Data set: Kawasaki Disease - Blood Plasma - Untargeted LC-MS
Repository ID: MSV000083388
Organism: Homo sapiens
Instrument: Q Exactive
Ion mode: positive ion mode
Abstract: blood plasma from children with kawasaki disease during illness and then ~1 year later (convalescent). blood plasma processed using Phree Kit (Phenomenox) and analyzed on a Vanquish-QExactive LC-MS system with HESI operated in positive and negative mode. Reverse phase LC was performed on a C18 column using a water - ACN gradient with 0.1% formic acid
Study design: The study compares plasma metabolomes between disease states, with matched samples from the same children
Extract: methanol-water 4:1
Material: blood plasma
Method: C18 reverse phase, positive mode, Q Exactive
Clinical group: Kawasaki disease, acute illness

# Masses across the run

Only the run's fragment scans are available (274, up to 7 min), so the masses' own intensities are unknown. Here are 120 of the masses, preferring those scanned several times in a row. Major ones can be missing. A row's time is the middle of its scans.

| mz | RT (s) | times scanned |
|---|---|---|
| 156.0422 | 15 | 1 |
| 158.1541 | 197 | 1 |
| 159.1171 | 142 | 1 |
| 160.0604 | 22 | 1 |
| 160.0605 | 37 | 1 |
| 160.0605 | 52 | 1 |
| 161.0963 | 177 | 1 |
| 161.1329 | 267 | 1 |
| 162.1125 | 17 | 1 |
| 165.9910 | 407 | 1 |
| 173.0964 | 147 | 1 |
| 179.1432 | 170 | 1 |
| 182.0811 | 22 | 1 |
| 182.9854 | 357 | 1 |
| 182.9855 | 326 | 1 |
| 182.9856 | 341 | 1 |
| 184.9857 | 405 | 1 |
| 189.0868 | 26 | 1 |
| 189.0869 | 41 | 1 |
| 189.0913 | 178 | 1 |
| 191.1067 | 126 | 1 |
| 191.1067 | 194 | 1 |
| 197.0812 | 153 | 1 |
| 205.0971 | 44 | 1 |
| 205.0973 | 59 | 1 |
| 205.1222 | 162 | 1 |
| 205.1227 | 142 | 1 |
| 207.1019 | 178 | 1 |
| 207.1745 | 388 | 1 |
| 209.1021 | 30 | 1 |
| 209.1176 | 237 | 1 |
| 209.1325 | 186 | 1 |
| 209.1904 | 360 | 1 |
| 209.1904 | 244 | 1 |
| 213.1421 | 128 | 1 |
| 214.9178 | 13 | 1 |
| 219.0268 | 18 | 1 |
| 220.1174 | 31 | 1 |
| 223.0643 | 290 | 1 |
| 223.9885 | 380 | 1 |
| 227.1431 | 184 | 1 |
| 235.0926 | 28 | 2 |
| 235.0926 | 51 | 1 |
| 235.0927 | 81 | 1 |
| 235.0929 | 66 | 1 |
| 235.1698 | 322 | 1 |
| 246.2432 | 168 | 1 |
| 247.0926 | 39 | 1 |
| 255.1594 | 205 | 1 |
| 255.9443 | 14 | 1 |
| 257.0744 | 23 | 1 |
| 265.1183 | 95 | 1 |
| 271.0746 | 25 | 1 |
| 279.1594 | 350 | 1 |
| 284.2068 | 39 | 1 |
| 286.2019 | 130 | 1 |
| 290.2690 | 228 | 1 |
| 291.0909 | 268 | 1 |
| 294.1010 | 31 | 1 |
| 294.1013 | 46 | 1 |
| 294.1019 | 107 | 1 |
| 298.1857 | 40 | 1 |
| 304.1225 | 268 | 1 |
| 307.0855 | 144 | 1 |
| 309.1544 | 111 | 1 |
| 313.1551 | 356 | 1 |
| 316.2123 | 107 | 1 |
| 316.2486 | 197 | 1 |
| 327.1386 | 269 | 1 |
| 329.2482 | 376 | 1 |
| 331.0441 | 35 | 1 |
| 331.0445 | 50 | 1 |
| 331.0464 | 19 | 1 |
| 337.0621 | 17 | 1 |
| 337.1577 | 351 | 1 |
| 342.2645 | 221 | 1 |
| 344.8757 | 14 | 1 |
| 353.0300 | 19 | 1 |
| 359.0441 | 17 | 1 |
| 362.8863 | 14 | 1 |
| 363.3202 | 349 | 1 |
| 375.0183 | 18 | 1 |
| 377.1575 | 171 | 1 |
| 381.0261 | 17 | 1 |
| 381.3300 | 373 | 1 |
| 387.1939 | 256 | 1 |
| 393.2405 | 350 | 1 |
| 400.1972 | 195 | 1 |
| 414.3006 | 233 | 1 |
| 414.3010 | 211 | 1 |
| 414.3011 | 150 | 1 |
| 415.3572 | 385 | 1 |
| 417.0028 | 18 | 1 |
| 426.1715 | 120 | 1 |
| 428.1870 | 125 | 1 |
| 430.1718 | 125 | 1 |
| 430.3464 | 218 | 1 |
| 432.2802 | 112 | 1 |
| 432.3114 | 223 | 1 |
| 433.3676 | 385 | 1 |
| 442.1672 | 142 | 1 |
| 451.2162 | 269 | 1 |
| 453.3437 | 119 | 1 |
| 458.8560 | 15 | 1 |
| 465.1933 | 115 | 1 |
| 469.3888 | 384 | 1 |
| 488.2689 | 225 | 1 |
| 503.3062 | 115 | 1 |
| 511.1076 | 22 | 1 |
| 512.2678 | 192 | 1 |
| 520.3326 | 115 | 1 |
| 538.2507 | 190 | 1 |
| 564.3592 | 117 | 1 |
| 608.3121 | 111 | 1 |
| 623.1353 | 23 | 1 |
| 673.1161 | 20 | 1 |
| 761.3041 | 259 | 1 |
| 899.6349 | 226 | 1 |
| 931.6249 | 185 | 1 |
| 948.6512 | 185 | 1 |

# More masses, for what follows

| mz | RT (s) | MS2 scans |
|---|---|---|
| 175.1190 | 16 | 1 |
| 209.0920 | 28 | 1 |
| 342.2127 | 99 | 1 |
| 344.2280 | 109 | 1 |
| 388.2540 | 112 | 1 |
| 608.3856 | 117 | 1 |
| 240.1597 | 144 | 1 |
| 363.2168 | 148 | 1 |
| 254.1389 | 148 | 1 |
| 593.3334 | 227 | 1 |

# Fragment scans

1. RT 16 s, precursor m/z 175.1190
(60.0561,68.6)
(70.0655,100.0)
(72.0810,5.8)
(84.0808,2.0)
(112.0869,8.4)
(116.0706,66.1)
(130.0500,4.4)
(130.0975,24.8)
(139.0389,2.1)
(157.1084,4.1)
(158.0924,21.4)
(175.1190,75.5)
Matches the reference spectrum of Arginine. Formula C6H14N4O2, ion [M+H]+, structure N=C(N)NCCCC(N)C(=O)O. Class: Carboxylic acids and derivatives.
Peak assignments:
- m/z 175.1190 C6H15N4O2+ (precursor)
- m/z 158.0924 C6H12N3O2+
- m/z 157.1084 C6H13N4O+
- m/z 130.0975 C5H12N3O+
- m/z 116.0706 C5H10NO2+ (piece *CCCC(N)C(=O)O)
- m/z 112.0869 C5H10N3+
- m/z 72.0810 C4H10N+
- m/z 70.0655 C4H8N+

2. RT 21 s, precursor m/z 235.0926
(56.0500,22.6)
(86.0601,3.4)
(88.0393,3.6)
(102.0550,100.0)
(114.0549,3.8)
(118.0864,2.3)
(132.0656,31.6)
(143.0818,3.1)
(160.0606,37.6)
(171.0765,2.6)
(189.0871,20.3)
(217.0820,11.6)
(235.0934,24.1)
Likely Ethylenediaminetriacetic acid, O=C(O)CNCCN(CC(=O)O)CC(=O)O (C8H14N2O6, [M+H]+). Likely class: Carboxylic acids and derivatives.
Peak assignments:
- m/z 235.0934 C8H15N2O6+ (precursor)
- m/z 217.0820 C8H13N2O5+
- m/z 189.0871 C7H13N2O4+
- m/z 160.0606 C6H10NO4+ (piece *CCN(CC(=O)O)CC(=O)O)
- m/z 132.0656 C5H10NO3+
- m/z 102.0550 C4H8NO2+ (piece *CCNCC(=O)O)
- m/z 56.0500 C3H6N+
Chance of each structure for C8H14N2O6 [M+H]+:
- Ethylenediaminetriacetic acid, O=C(O)CNCCN(CC(=O)O)CC(=O)O 0.71
- other 0.29

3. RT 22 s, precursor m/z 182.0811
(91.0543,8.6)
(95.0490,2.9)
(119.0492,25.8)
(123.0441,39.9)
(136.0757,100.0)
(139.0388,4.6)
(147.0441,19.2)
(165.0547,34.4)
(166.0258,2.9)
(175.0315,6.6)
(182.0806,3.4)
Level 2: Tyrosine | C9H11NO3 | [M+H]+ | c1(O)ccc(CC(N)C(=O)O)cc1. Compound class: Carboxylic acids and derivatives.
Peak assignments:
- m/z 182.0806 C9H12NO3+ (precursor)
- m/z 165.0547 C9H9O3+
- m/z 147.0441 C9H7O2+
- m/z 136.0757 C8H10NO+
- m/z 123.0441 C7H7O2+
- m/z 119.0492 C8H7O+
- m/z 95.0490 C6H7O+
- m/z 91.0543 C7H7+

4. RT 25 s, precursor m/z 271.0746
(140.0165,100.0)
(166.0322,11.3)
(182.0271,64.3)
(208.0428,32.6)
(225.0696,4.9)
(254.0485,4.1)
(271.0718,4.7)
Likely 3-(Cystein-S-yl)paracetamol, CC(=O)Nc1ccc(O)c(SCC(N)C(=O)O)c1 (C11H14N2O4S, [M+H]+). Likely class: Carboxylic acids and derivatives.
Peak assignments:
- m/z 271.0718 C11H15N2O4S+ (precursor)
- m/z 254.0485 C11H12NO4S+
- m/z 225.0696 C10H13N2O2S+
- m/z 208.0428 C10H10NO2S+
- m/z 182.0271 C8H8NO2S+ (piece *Sc1cc(NC(C)=O)ccc1O)
- m/z 166.0322 C8H8NOS+
- m/z 140.0165 C6H6NOS+
Chance of each structure for C11H14N2O4S [M+H]+:
- 3-(Cystein-S-yl)paracetamol, CC(=O)Nc1ccc(O)c(SCC(N)C(=O)O)c1 0.74
- CC(=O)Nc1ccc(O)cc1SCC(N)C(=O)O 0.04
- other 0.22

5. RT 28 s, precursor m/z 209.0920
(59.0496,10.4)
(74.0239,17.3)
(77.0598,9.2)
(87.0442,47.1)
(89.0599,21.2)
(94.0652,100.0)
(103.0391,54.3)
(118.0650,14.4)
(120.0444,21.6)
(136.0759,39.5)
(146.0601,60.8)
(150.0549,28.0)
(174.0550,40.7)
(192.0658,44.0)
Level 3: C10H12N2O3 | [M+H]+ | Kynurenine or isomer | Nc1ccccc1C(=O)CC(N)C(=O)O. Class: Organic oxygen compounds / Organooxygen compounds.
Peak assignments:
- m/z 192.0658 C10H10NO3+
- m/z 174.0550 C10H8NO2+
- m/z 150.0549 C8H8NO2+
- m/z 146.0601 C9H8NO+
- m/z 136.0759 C8H10NO+
- m/z 120.0444 C7H6NO+
- m/z 118.0650 C8H8N+
- m/z 94.0652 C6H8N+
- m/z 74.0239 C2H4NO2+

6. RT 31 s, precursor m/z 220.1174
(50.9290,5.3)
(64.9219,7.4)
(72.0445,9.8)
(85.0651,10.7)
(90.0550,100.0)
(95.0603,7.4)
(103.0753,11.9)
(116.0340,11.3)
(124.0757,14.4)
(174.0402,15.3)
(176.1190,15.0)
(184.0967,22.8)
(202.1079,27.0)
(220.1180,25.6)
Formula C9H17NO5, ion [M+H]+. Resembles pantothenic acid (CC(C)(CO)C(O)C(=O)NCCC(=O)O) but not peak for peak; possibly an isomer. (Organic oxygen compounds / Organooxygen compounds).
Peak assignments:
- m/z 220.1180 C9H18NO5+ (precursor)
- m/z 202.1079 C9H16NO4+
- m/z 184.0967 C9H14NO3+
- m/z 124.0757 C7H10NO+
- m/z 116.0340 C4H6NO3+
- m/z 103.0753 C5H11O2+
- m/z 90.0550 C3H8NO2+
- m/z 72.0445 C3H6NO+

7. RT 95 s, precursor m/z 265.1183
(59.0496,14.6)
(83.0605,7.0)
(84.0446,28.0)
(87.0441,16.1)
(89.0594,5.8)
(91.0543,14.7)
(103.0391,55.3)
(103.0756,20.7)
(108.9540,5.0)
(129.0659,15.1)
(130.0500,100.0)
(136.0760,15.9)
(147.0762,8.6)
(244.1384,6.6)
Level 3: C13H16N2O4 | [M+H]+ | Phenylacetylglutamine or isomer | N=C(O)CCC(N=C(O)Cc1ccccc1)C(=O)O. Compound class: Carboxylic acids and derivatives.
Peak assignments:
- m/z 147.0762 C5H11N2O3+
- m/z 136.0760 C8H10NO+
- m/z 130.0500 C5H8NO3+
- m/z 129.0659 C5H9N2O2+
- m/z 91.0543 C7H7+
- m/z 84.0446 C4H6NO+
- m/z 83.0605 C4H7N2+

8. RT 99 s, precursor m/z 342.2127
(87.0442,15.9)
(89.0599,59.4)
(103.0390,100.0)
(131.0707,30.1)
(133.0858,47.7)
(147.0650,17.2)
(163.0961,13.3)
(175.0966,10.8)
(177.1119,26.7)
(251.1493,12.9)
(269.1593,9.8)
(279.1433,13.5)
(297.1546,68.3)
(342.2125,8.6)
[M+NH4]+ of C14H28O8; a weak lead is CCOC(=O)COCCOCCOCCOCCOCCO or something close to it.
Peak assignments:
- m/z 342.2125 C14H32NO8+ (precursor)
- m/z 297.1546 C12H25O8+
- m/z 279.1433 C12H23O7+
- m/z 269.1593 C11H25O7+
- m/z 251.1493 C11H23O6+
- m/z 177.1119 C8H17O4+
- m/z 175.0966 C8H15O4+
- m/z 163.0961 C7H15O4+
- m/z 147.0650 C6H11O4+
- m/z 133.0858 C6H13O3+
- m/z 131.0707 C6H11O3+
- m/z 103.0390 C4H7O3+
- m/z 89.0599 C4H9O2+
- m/z 87.0442 C4H7O2+
Chance of each structure for C14H28O8 [M+NH4]+:
- CCOC(=O)COCCOCCOCCOCCOCCO 0.42
- other 0.58

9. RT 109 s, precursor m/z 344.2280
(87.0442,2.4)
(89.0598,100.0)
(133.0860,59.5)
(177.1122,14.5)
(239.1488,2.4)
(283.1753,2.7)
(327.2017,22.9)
Best structure, with high confidence: heptaethylene glycol, OCCOCCOCCOCCOCCOCCOCCO (C14H30O8, [M+NH4]+). Likely class: Organooxygen compounds.
Peak assignments:
- m/z 327.2017 C14H31O8+
- m/z 177.1122 C8H17O4+ (piece *CCOCCOCCOCCO)
- m/z 133.0860 C6H13O3+ (piece *CCOCCOCCO)
- m/z 89.0598 C4H9O2+ (piece *CCOCCO)
Chance of each structure for C14H30O8 [M+NH4]+:
- heptaethylene glycol, OCCOCCOCCOCCOCCOCCOCCO 0.96
- other 0.04

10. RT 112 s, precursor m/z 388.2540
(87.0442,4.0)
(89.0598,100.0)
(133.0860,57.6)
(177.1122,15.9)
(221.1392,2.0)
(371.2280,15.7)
Best structure, with high confidence: Octaethylene glycol, OCCOCCOCCOCCOCCOCCOCCOCCO (C16H34O9, [M+NH4]+). Likely class: Organooxygen compounds.
Peak assignments:
- m/z 371.2280 C16H35O9+
- m/z 177.1122 C8H17O4+ (piece *CCOCCOCCOCCO)
- m/z 133.0860 C6H13O3+ (piece *CCOCCOCCO)
- m/z 89.0598 C4H9O2+ (piece *CCOCCO)
Chance of each structure for C16H34O9 [M+NH4]+:
- Octaethylene glycol, OCCOCCOCCOCCOCCOCCOCCOCCO 0.91
- other 0.09

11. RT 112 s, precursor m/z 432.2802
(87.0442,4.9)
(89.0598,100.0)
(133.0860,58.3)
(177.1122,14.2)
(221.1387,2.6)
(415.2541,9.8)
Likely Nonaethylene glycol, OCCOCCOCCOCCOCCOCCOCCOCCOCCO (C18H38O10, [M+NH4]+). Likely class: Organooxygen compounds.
Peak assignments:
- m/z 415.2541 C18H39O10+
- m/z 177.1122 C8H17O4+ (piece *CCOCCOCCOCCO)
- m/z 133.0860 C6H13O3+ (piece *CCOCCOCCO)
- m/z 89.0598 C4H9O2+ (piece *CCOCCO)
- m/z 87.0442 C4H7O2+
Chance of each structure for C18H38O10 [M+NH4]+:
- Nonaethylene glycol, OCCOCCOCCOCCOCCOCCOCCOCCOCCO 0.88
- other 0.12

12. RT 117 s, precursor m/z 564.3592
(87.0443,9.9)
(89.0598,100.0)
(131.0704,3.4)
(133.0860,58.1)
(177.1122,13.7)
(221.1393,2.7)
[M+NH4]+, C24H50O13, OCCOCCOCCOCCOCCOCCOCCOCCOCCOCCOCCOCCO, dodecaethylene glycol [level 2]. (Organooxygen compounds).
Peak assignments:
- m/z 221.1393 C10H21O5+ (piece *CCOCCOCCOCCOCCO)
- m/z 177.1122 C8H17O4+ (piece *CCOCCOCCOCCO)
- m/z 133.0860 C6H13O3+ (piece *CCOCCOCCO)
- m/z 131.0704 C6H11O3+
- m/z 89.0598 C4H9O2+ (piece *CCOCCO)
- m/z 87.0443 C4H7O2+

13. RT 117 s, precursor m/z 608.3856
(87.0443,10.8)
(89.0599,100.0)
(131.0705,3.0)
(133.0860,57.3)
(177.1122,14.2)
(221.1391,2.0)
[M+NH4]+ of C26H54O14. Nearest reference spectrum HO-PEG13-OH, OCCOCCOCCOCCOCCOCCOCCOCCOCCOCCOCCOCCOCCO; the fit is partial, so an isomer is as likely.
Peak assignments:
- m/z 221.1391 C10H21O5+
- m/z 177.1122 C8H17O4+
- m/z 133.0860 C6H13O3+
- m/z 89.0599 C4H9O2+
- m/z 87.0443 C4H7O2+

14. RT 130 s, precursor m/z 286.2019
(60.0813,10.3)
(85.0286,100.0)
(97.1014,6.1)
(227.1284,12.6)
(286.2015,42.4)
CAR 8:1, C15H27NO4, [M+H]+; acylcarnitine by its class-specific fragments. The chain is known only by its carbons and double bonds.
Peak assignments:
- m/z 286.2015 C15H28NO4+ (precursor)
- m/z 227.1284 C12H19O4+
- m/z 97.1014 C7H13+
- m/z 85.0286 C4H5O2+
- m/z 60.0813 C3H10N+

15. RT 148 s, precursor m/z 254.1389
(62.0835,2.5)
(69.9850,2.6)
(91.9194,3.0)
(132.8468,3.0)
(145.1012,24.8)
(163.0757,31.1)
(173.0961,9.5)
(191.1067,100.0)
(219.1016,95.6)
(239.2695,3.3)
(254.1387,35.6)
Best structure, with high confidence: Ibuprofen carboxy acid, CC(Cc1ccc(C(C)C(=O)O)cc1)C(=O)O (C13H16O4, [M+NH4]+). Likely class: Phenylpropanoic acids.
Peak assignments:
- m/z 254.1387 C13H20NO4+ (precursor)
- m/z 219.1016 C13H15O3+
- m/z 191.1067 C12H15O2+
- m/z 173.0961 C12H13O+
- m/z 163.0757 C10H11O2+
- m/z 145.1012 C11H13+
Chance of each structure for C13H16O4 [M+NH4]+:
- Ibuprofen carboxy acid, CC(Cc1ccc(C(C)C(=O)O)cc1)C(=O)O 0.91
- other 0.09

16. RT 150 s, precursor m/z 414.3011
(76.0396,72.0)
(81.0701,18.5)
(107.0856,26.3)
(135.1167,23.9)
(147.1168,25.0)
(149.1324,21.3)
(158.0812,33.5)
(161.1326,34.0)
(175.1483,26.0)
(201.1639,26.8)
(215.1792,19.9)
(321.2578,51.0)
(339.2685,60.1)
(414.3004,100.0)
Neutral formula C26H43NO5 ([M+H-2H2O]+); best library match Glycoursodeoxycholic acid, SMILES CC(CCC(=O)NCC(=O)O)C1CCC2C3C(O)CC4CC(O)CCC4(C)C3CCC12C. No standard was run, so an isomer is possible. Compound class: Steroids and steroid derivatives.
Peak assignments:
- m/z 414.3004 C26H40NO3+ (precursor)
- m/z 339.2685 C24H35O+
- m/z 321.2578 C24H33+
- m/z 215.1792 C16H23+
- m/z 201.1639 C15H21+
- m/z 175.1483 C13H19+
- m/z 161.1326 C12H17+
- m/z 158.0812 C7H12NO3+ (piece *C(C)CCC(=O)NCC(=O)O)
- m/z 149.1324 C11H17+
- m/z 147.1168 C11H15+
- m/z 135.1167 C10H15+
- m/z 107.0856 C8H11+
- m/z 81.0701 C6H9+
- m/z 76.0396 C2H6NO2+

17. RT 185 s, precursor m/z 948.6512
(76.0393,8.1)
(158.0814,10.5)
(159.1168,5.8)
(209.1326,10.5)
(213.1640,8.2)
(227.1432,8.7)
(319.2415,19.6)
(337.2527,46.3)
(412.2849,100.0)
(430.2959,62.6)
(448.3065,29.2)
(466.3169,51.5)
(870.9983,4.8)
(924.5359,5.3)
[2M+NH4]+ of C26H43NO6; best candidate, uncertain: glycocholic acid, CC(CCC(=O)NCC(=O)O)C1CCC2C3C(O)CC4CC(O)CCC4(C)C3CC(O)C12C. Likely class: Steroids and steroid derivatives. This ion alone may not settle the call.
Peak assignments:
- m/z 466.3169 C26H44NO6+
- m/z 448.3065 C26H42NO5+
- m/z 430.2959 C26H40NO4+
- m/z 412.2849 C26H38NO3+
- m/z 337.2527 C24H33O+
- m/z 319.2415 C24H31+
- m/z 227.1432 C16H19O+
- m/z 213.1640 C16H21+
- m/z 209.1326 C16H17+
- m/z 159.1168 C12H15+
- m/z 158.0814 C7H12NO3+
- m/z 76.0393 C2H6NO2+

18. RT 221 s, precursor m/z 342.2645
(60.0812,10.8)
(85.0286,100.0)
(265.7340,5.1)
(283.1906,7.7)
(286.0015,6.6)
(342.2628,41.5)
Level 3: CAR 12:1 | C19H35NO4 | [M+H]+.
Peak assignments:
- m/z 342.2628 C19H36NO4+ (precursor)
- m/z 283.1906 C16H27O4+
- m/z 85.0286 C4H5O2+
- m/z 60.0812 C3H10N+

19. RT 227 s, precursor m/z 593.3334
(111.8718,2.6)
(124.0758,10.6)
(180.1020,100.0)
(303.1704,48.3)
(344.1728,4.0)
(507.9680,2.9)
[M+H]+ of C33H44N4O6; best candidate, uncertain: Urobilinogen, CCC1=C(C)C(Cc2[nH]c(Cc3[nH]c(CC4NC(=O)C(C)=C4CC)c(C)c3CCC(=O)O)c(CCC(=O)O)c2C)NC1=O. Likely class: Tetrapyrroles and derivatives.
Peak assignments:
- m/z 303.1704 C17H23N2O3+
- m/z 180.1020 C10H14NO2+
- m/z 124.0758 C7H10NO+
Chance of each structure for C33H44N4O6 [M+H]+:
- Urobilinogen, CCC1=C(C)C(Cc2[nH]c(Cc3[nH]c(CC4NC(=O)C(C)=C4CC)c(C)c3CCC(=O)O)c(CCC(=O)O)c2C)NC1=O 0.69
- CCC1=C(C)C(Cc2[nH]c(Cc3[nH]c(CC4NC(=O)C(CC)=C4C)c(C)c3CCC(=O)O)c(CCC(=O)O)c2C)NC1=O 0.06
- other 0.25

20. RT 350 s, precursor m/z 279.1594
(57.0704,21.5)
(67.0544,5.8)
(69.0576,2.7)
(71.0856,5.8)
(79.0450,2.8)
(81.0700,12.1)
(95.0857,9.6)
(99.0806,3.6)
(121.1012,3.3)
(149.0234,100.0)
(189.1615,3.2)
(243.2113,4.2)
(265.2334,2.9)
[M+H]+ of C16H22O4; a weak lead is Dibutyl phthalate, CCCCOC(=O)c1ccccc1C(=O)OCCCC or something close to it. Likely class: Benzene and substituted derivatives.
Peak assignments:
- m/z 149.0234 C8H5O3+
- m/z 95.0857 C7H11+
- m/z 81.0700 C6H9+
- m/z 71.0856 C5H11+
- m/z 67.0544 C5H7+
- m/z 57.0704 C4H9+

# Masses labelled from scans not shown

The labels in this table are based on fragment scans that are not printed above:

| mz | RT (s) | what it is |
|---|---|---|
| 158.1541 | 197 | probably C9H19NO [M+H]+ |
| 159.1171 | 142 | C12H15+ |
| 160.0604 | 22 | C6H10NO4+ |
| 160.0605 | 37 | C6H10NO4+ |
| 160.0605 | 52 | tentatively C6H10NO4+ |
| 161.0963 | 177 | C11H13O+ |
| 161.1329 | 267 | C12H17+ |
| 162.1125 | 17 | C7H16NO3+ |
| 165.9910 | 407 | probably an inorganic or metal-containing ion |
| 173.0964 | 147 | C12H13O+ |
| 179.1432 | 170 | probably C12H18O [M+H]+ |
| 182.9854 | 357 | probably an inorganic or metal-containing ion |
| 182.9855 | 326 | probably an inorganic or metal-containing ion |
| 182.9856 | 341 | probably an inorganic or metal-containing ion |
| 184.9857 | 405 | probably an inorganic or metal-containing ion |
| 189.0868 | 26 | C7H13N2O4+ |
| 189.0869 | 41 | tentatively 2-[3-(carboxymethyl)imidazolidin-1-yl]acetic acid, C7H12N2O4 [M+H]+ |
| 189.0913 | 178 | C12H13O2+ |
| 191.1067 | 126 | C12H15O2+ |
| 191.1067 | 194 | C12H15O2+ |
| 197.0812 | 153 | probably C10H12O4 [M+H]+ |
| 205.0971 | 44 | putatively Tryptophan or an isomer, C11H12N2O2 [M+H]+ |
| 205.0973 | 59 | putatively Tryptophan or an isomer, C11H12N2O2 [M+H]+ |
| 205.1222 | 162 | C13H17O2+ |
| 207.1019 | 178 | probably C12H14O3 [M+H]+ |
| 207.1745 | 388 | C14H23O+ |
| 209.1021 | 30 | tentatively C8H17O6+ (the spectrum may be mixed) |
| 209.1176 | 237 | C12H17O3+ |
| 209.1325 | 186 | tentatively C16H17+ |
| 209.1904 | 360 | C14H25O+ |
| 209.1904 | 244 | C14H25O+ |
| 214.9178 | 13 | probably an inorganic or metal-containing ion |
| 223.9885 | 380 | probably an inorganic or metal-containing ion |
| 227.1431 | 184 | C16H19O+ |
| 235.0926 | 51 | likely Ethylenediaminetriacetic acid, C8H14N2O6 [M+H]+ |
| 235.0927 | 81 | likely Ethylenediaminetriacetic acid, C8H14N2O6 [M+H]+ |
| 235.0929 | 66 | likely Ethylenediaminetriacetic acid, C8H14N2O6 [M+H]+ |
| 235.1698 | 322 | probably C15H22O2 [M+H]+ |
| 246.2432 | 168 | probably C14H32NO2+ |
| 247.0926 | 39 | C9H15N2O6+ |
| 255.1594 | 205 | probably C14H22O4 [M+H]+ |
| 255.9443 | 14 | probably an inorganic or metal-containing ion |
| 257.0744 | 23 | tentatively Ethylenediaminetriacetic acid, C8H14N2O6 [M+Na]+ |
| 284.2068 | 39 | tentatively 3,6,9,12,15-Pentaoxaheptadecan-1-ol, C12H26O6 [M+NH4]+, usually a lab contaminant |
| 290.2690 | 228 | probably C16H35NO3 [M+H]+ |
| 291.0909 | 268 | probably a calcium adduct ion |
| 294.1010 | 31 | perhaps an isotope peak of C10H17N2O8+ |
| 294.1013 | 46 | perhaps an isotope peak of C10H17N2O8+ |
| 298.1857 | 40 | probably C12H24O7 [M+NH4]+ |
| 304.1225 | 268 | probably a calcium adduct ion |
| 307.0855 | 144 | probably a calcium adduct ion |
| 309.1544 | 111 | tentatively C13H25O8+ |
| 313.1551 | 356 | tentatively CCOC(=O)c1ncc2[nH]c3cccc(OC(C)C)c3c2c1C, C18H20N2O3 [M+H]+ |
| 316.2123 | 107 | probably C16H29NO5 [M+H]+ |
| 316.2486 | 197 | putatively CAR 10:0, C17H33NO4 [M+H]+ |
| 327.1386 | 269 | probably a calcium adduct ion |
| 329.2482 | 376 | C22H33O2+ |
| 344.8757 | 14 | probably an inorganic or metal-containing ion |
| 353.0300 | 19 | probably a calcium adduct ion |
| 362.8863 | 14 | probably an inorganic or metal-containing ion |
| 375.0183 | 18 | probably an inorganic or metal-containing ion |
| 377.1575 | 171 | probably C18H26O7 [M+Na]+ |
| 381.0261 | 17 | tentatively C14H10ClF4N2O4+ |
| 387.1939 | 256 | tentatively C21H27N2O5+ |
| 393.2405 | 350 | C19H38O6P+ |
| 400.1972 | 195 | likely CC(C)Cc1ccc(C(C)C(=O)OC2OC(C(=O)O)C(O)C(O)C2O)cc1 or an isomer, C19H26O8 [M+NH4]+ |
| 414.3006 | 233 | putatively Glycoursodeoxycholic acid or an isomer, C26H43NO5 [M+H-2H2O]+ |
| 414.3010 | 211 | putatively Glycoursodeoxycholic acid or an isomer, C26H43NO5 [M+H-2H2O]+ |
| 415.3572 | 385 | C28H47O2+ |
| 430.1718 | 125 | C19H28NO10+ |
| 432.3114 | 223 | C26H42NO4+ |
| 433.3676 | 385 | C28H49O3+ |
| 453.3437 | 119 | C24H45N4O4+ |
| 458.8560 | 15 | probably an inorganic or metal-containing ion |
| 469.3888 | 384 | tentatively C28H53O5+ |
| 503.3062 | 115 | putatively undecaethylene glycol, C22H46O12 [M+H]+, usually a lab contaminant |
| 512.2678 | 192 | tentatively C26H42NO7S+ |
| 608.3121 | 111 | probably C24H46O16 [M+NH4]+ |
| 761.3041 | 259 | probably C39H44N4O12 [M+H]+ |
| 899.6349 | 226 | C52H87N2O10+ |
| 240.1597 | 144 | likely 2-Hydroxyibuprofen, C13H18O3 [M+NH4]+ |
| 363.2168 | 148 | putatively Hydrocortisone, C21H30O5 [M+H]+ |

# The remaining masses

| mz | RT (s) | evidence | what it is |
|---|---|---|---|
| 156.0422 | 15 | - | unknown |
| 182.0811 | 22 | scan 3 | putatively Tyrosine, C9H11NO3 [M+H]+ |
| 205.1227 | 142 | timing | probably [M+H-H2O]+ of the molecule that gives 240.1597 (likely 2-Hydroxyibuprofen) |
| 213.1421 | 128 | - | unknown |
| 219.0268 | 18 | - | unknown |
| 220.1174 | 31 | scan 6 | tentatively pantothenic acid or an isomer, C9H17NO5 [M+H]+ |
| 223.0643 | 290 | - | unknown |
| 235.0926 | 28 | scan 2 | likely Ethylenediaminetriacetic acid, C8H14N2O6 [M+H]+ |
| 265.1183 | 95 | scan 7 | tentatively Phenylacetylglutamine or an isomer, C13H16N2O4 [M+H]+ |
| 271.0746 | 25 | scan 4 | likely 3-(Cystein-S-yl)paracetamol, C11H14N2O4S [M+H]+ |
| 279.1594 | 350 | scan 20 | tentatively Dibutyl phthalate or an isomer, C16H22O4 [M+H]+, usually a lab contaminant |
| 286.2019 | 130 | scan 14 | CAR 8:1, C15H27NO4 [M+H]+ |
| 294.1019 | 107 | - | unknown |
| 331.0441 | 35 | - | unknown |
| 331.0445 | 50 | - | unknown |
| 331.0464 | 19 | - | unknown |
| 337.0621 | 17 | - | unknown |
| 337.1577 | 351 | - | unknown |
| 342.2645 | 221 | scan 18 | CAR 12:1, C19H35NO4 [M+H]+ |
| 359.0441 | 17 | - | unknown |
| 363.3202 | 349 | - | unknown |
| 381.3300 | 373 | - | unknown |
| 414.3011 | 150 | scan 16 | putatively Glycoursodeoxycholic acid, C26H43NO5 [M+H-2H2O]+ |
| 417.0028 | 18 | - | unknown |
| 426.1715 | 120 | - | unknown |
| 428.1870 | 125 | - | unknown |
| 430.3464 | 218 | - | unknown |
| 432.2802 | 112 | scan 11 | likely Nonaethylene glycol, C18H38O10 [M+NH4]+, usually a lab contaminant |
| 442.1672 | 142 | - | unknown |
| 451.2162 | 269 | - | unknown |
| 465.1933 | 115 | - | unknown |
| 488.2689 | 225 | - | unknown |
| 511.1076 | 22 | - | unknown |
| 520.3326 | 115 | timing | probably [M+NH4]+ of the molecule that gives 503.3062 (putatively undecaethylene glycol), usually a lab contaminant |
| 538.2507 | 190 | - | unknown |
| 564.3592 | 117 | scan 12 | putatively dodecaethylene glycol, C24H50O13 [M+NH4]+, usually a lab contaminant |
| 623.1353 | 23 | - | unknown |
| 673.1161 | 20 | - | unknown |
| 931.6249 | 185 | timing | probably [2M+H]+ of the molecule that gives 948.6512 (tentatively glycocholic acid) |
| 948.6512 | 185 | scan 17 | tentatively glycocholic acid, C26H43NO6 [2M+NH4]+ |
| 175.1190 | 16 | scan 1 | putatively Arginine, C6H14N4O2 [M+H]+ |
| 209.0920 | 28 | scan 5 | tentatively Kynurenine or an isomer, C10H12N2O3 [M+H]+ |
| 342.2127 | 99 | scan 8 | tentatively CCOC(=O)COCCOCCOCCOCCOCCO or an isomer, C14H28O8 [M+NH4]+, usually a lab contaminant |
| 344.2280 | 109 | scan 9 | heptaethylene glycol, C14H30O8 [M+NH4]+, usually a lab contaminant |
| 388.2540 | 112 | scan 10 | Octaethylene glycol, C16H34O9 [M+NH4]+, usually a lab contaminant |
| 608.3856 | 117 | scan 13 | tentatively HO-PEG13-OH or an isomer, C26H54O14 [M+NH4]+, usually a lab contaminant |
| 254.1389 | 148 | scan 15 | Ibuprofen carboxy acid, C13H16O4 [M+NH4]+ |
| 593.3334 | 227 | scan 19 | tentatively Urobilinogen, C33H44N4O6 [M+H]+ |

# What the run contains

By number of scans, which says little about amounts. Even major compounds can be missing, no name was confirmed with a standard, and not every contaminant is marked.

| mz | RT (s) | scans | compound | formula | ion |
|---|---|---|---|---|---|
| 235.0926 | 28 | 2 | likely Ethylenediaminetriacetic acid | C8H14N2O6 | [M+H]+ |
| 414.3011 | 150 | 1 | putatively Glycoursodeoxycholic acid | C26H43NO5 | [M+H-2H2O]+ |
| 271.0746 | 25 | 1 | likely 3-(Cystein-S-yl)paracetamol | C11H14N2O4S | [M+H]+ |
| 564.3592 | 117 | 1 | putatively dodecaethylene glycol, usually a lab contaminant | C24H50O13 | [M+NH4]+ |
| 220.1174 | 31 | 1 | tentatively pantothenic acid or an isomer | C9H17NO5 | [M+H]+ |
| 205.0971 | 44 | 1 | putatively Tryptophan or an isomer | C11H12N2O2 | [M+H]+ |
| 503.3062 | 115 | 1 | putatively undecaethylene glycol, usually a lab contaminant | C22H46O12 | [M+H]+ |
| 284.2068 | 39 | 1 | tentatively 3,6,9,12,15-Pentaoxaheptadecan-1-ol, usually a lab contaminant | C12H26O6 | [M+NH4]+ |
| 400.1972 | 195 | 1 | likely CC(C)Cc1ccc(C(C)C(=O)OC2OC(C(=O)O)C(O)C(O)C2O)cc1 or an isomer | C19H26O8 | [M+NH4]+ |
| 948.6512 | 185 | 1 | tentatively glycocholic acid | C26H43NO6 | [2M+NH4]+ |
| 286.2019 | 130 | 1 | CAR 8:1 | C15H27NO4 | [M+H]+ |
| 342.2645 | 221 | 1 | CAR 12:1 | C19H35NO4 | [M+H]+ |
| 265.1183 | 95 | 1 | tentatively Phenylacetylglutamine or an isomer | C13H16N2O4 | [M+H]+ |
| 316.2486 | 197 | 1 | putatively CAR 10:0 | C17H33NO4 | [M+H]+ |
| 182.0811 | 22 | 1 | putatively Tyrosine | C9H11NO3 | [M+H]+ |
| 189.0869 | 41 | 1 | tentatively 2-[3-(carboxymethyl)imidazolidin-1-yl]acetic acid | C7H12N2O4 | [M+H]+ |
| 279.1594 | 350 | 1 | tentatively Dibutyl phthalate or an isomer, usually a lab contaminant | C16H22O4 | [M+H]+ |
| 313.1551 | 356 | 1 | tentatively CCOC(=O)c1ncc2[nH]c3cccc(OC(C)C)c3c2c1C | C18H20N2O3 | [M+H]+ |
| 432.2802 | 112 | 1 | likely Nonaethylene glycol, usually a lab contaminant | C18H38O10 | [M+NH4]+ |
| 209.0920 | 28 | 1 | tentatively Kynurenine or an isomer | C10H12N2O3 | [M+H]+ |
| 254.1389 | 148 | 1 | Ibuprofen carboxy acid | C13H16O4 | [M+NH4]+ |
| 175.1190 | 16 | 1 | putatively Arginine | C6H14N4O2 | [M+H]+ |
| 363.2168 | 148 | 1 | putatively Hydrocortisone | C21H30O5 | [M+H]+ |
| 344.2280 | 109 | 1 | heptaethylene glycol, usually a lab contaminant | C14H30O8 | [M+NH4]+ |
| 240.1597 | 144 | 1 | likely 2-Hydroxyibuprofen | C13H18O3 | [M+NH4]+ |
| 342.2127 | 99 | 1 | tentatively CCOC(=O)COCCOCCOCCOCCOCCO or an isomer, usually a lab contaminant | C14H28O8 | [M+NH4]+ |
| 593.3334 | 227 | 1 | tentatively Urobilinogen | C33H44N4O6 | [M+H]+ |
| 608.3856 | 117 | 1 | tentatively HO-PEG13-OH or an isomer, usually a lab contaminant | C26H54O14 | [M+NH4]+ |
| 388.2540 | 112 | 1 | Octaethylene glycol, usually a lab contaminant | C16H34O9 | [M+NH4]+ |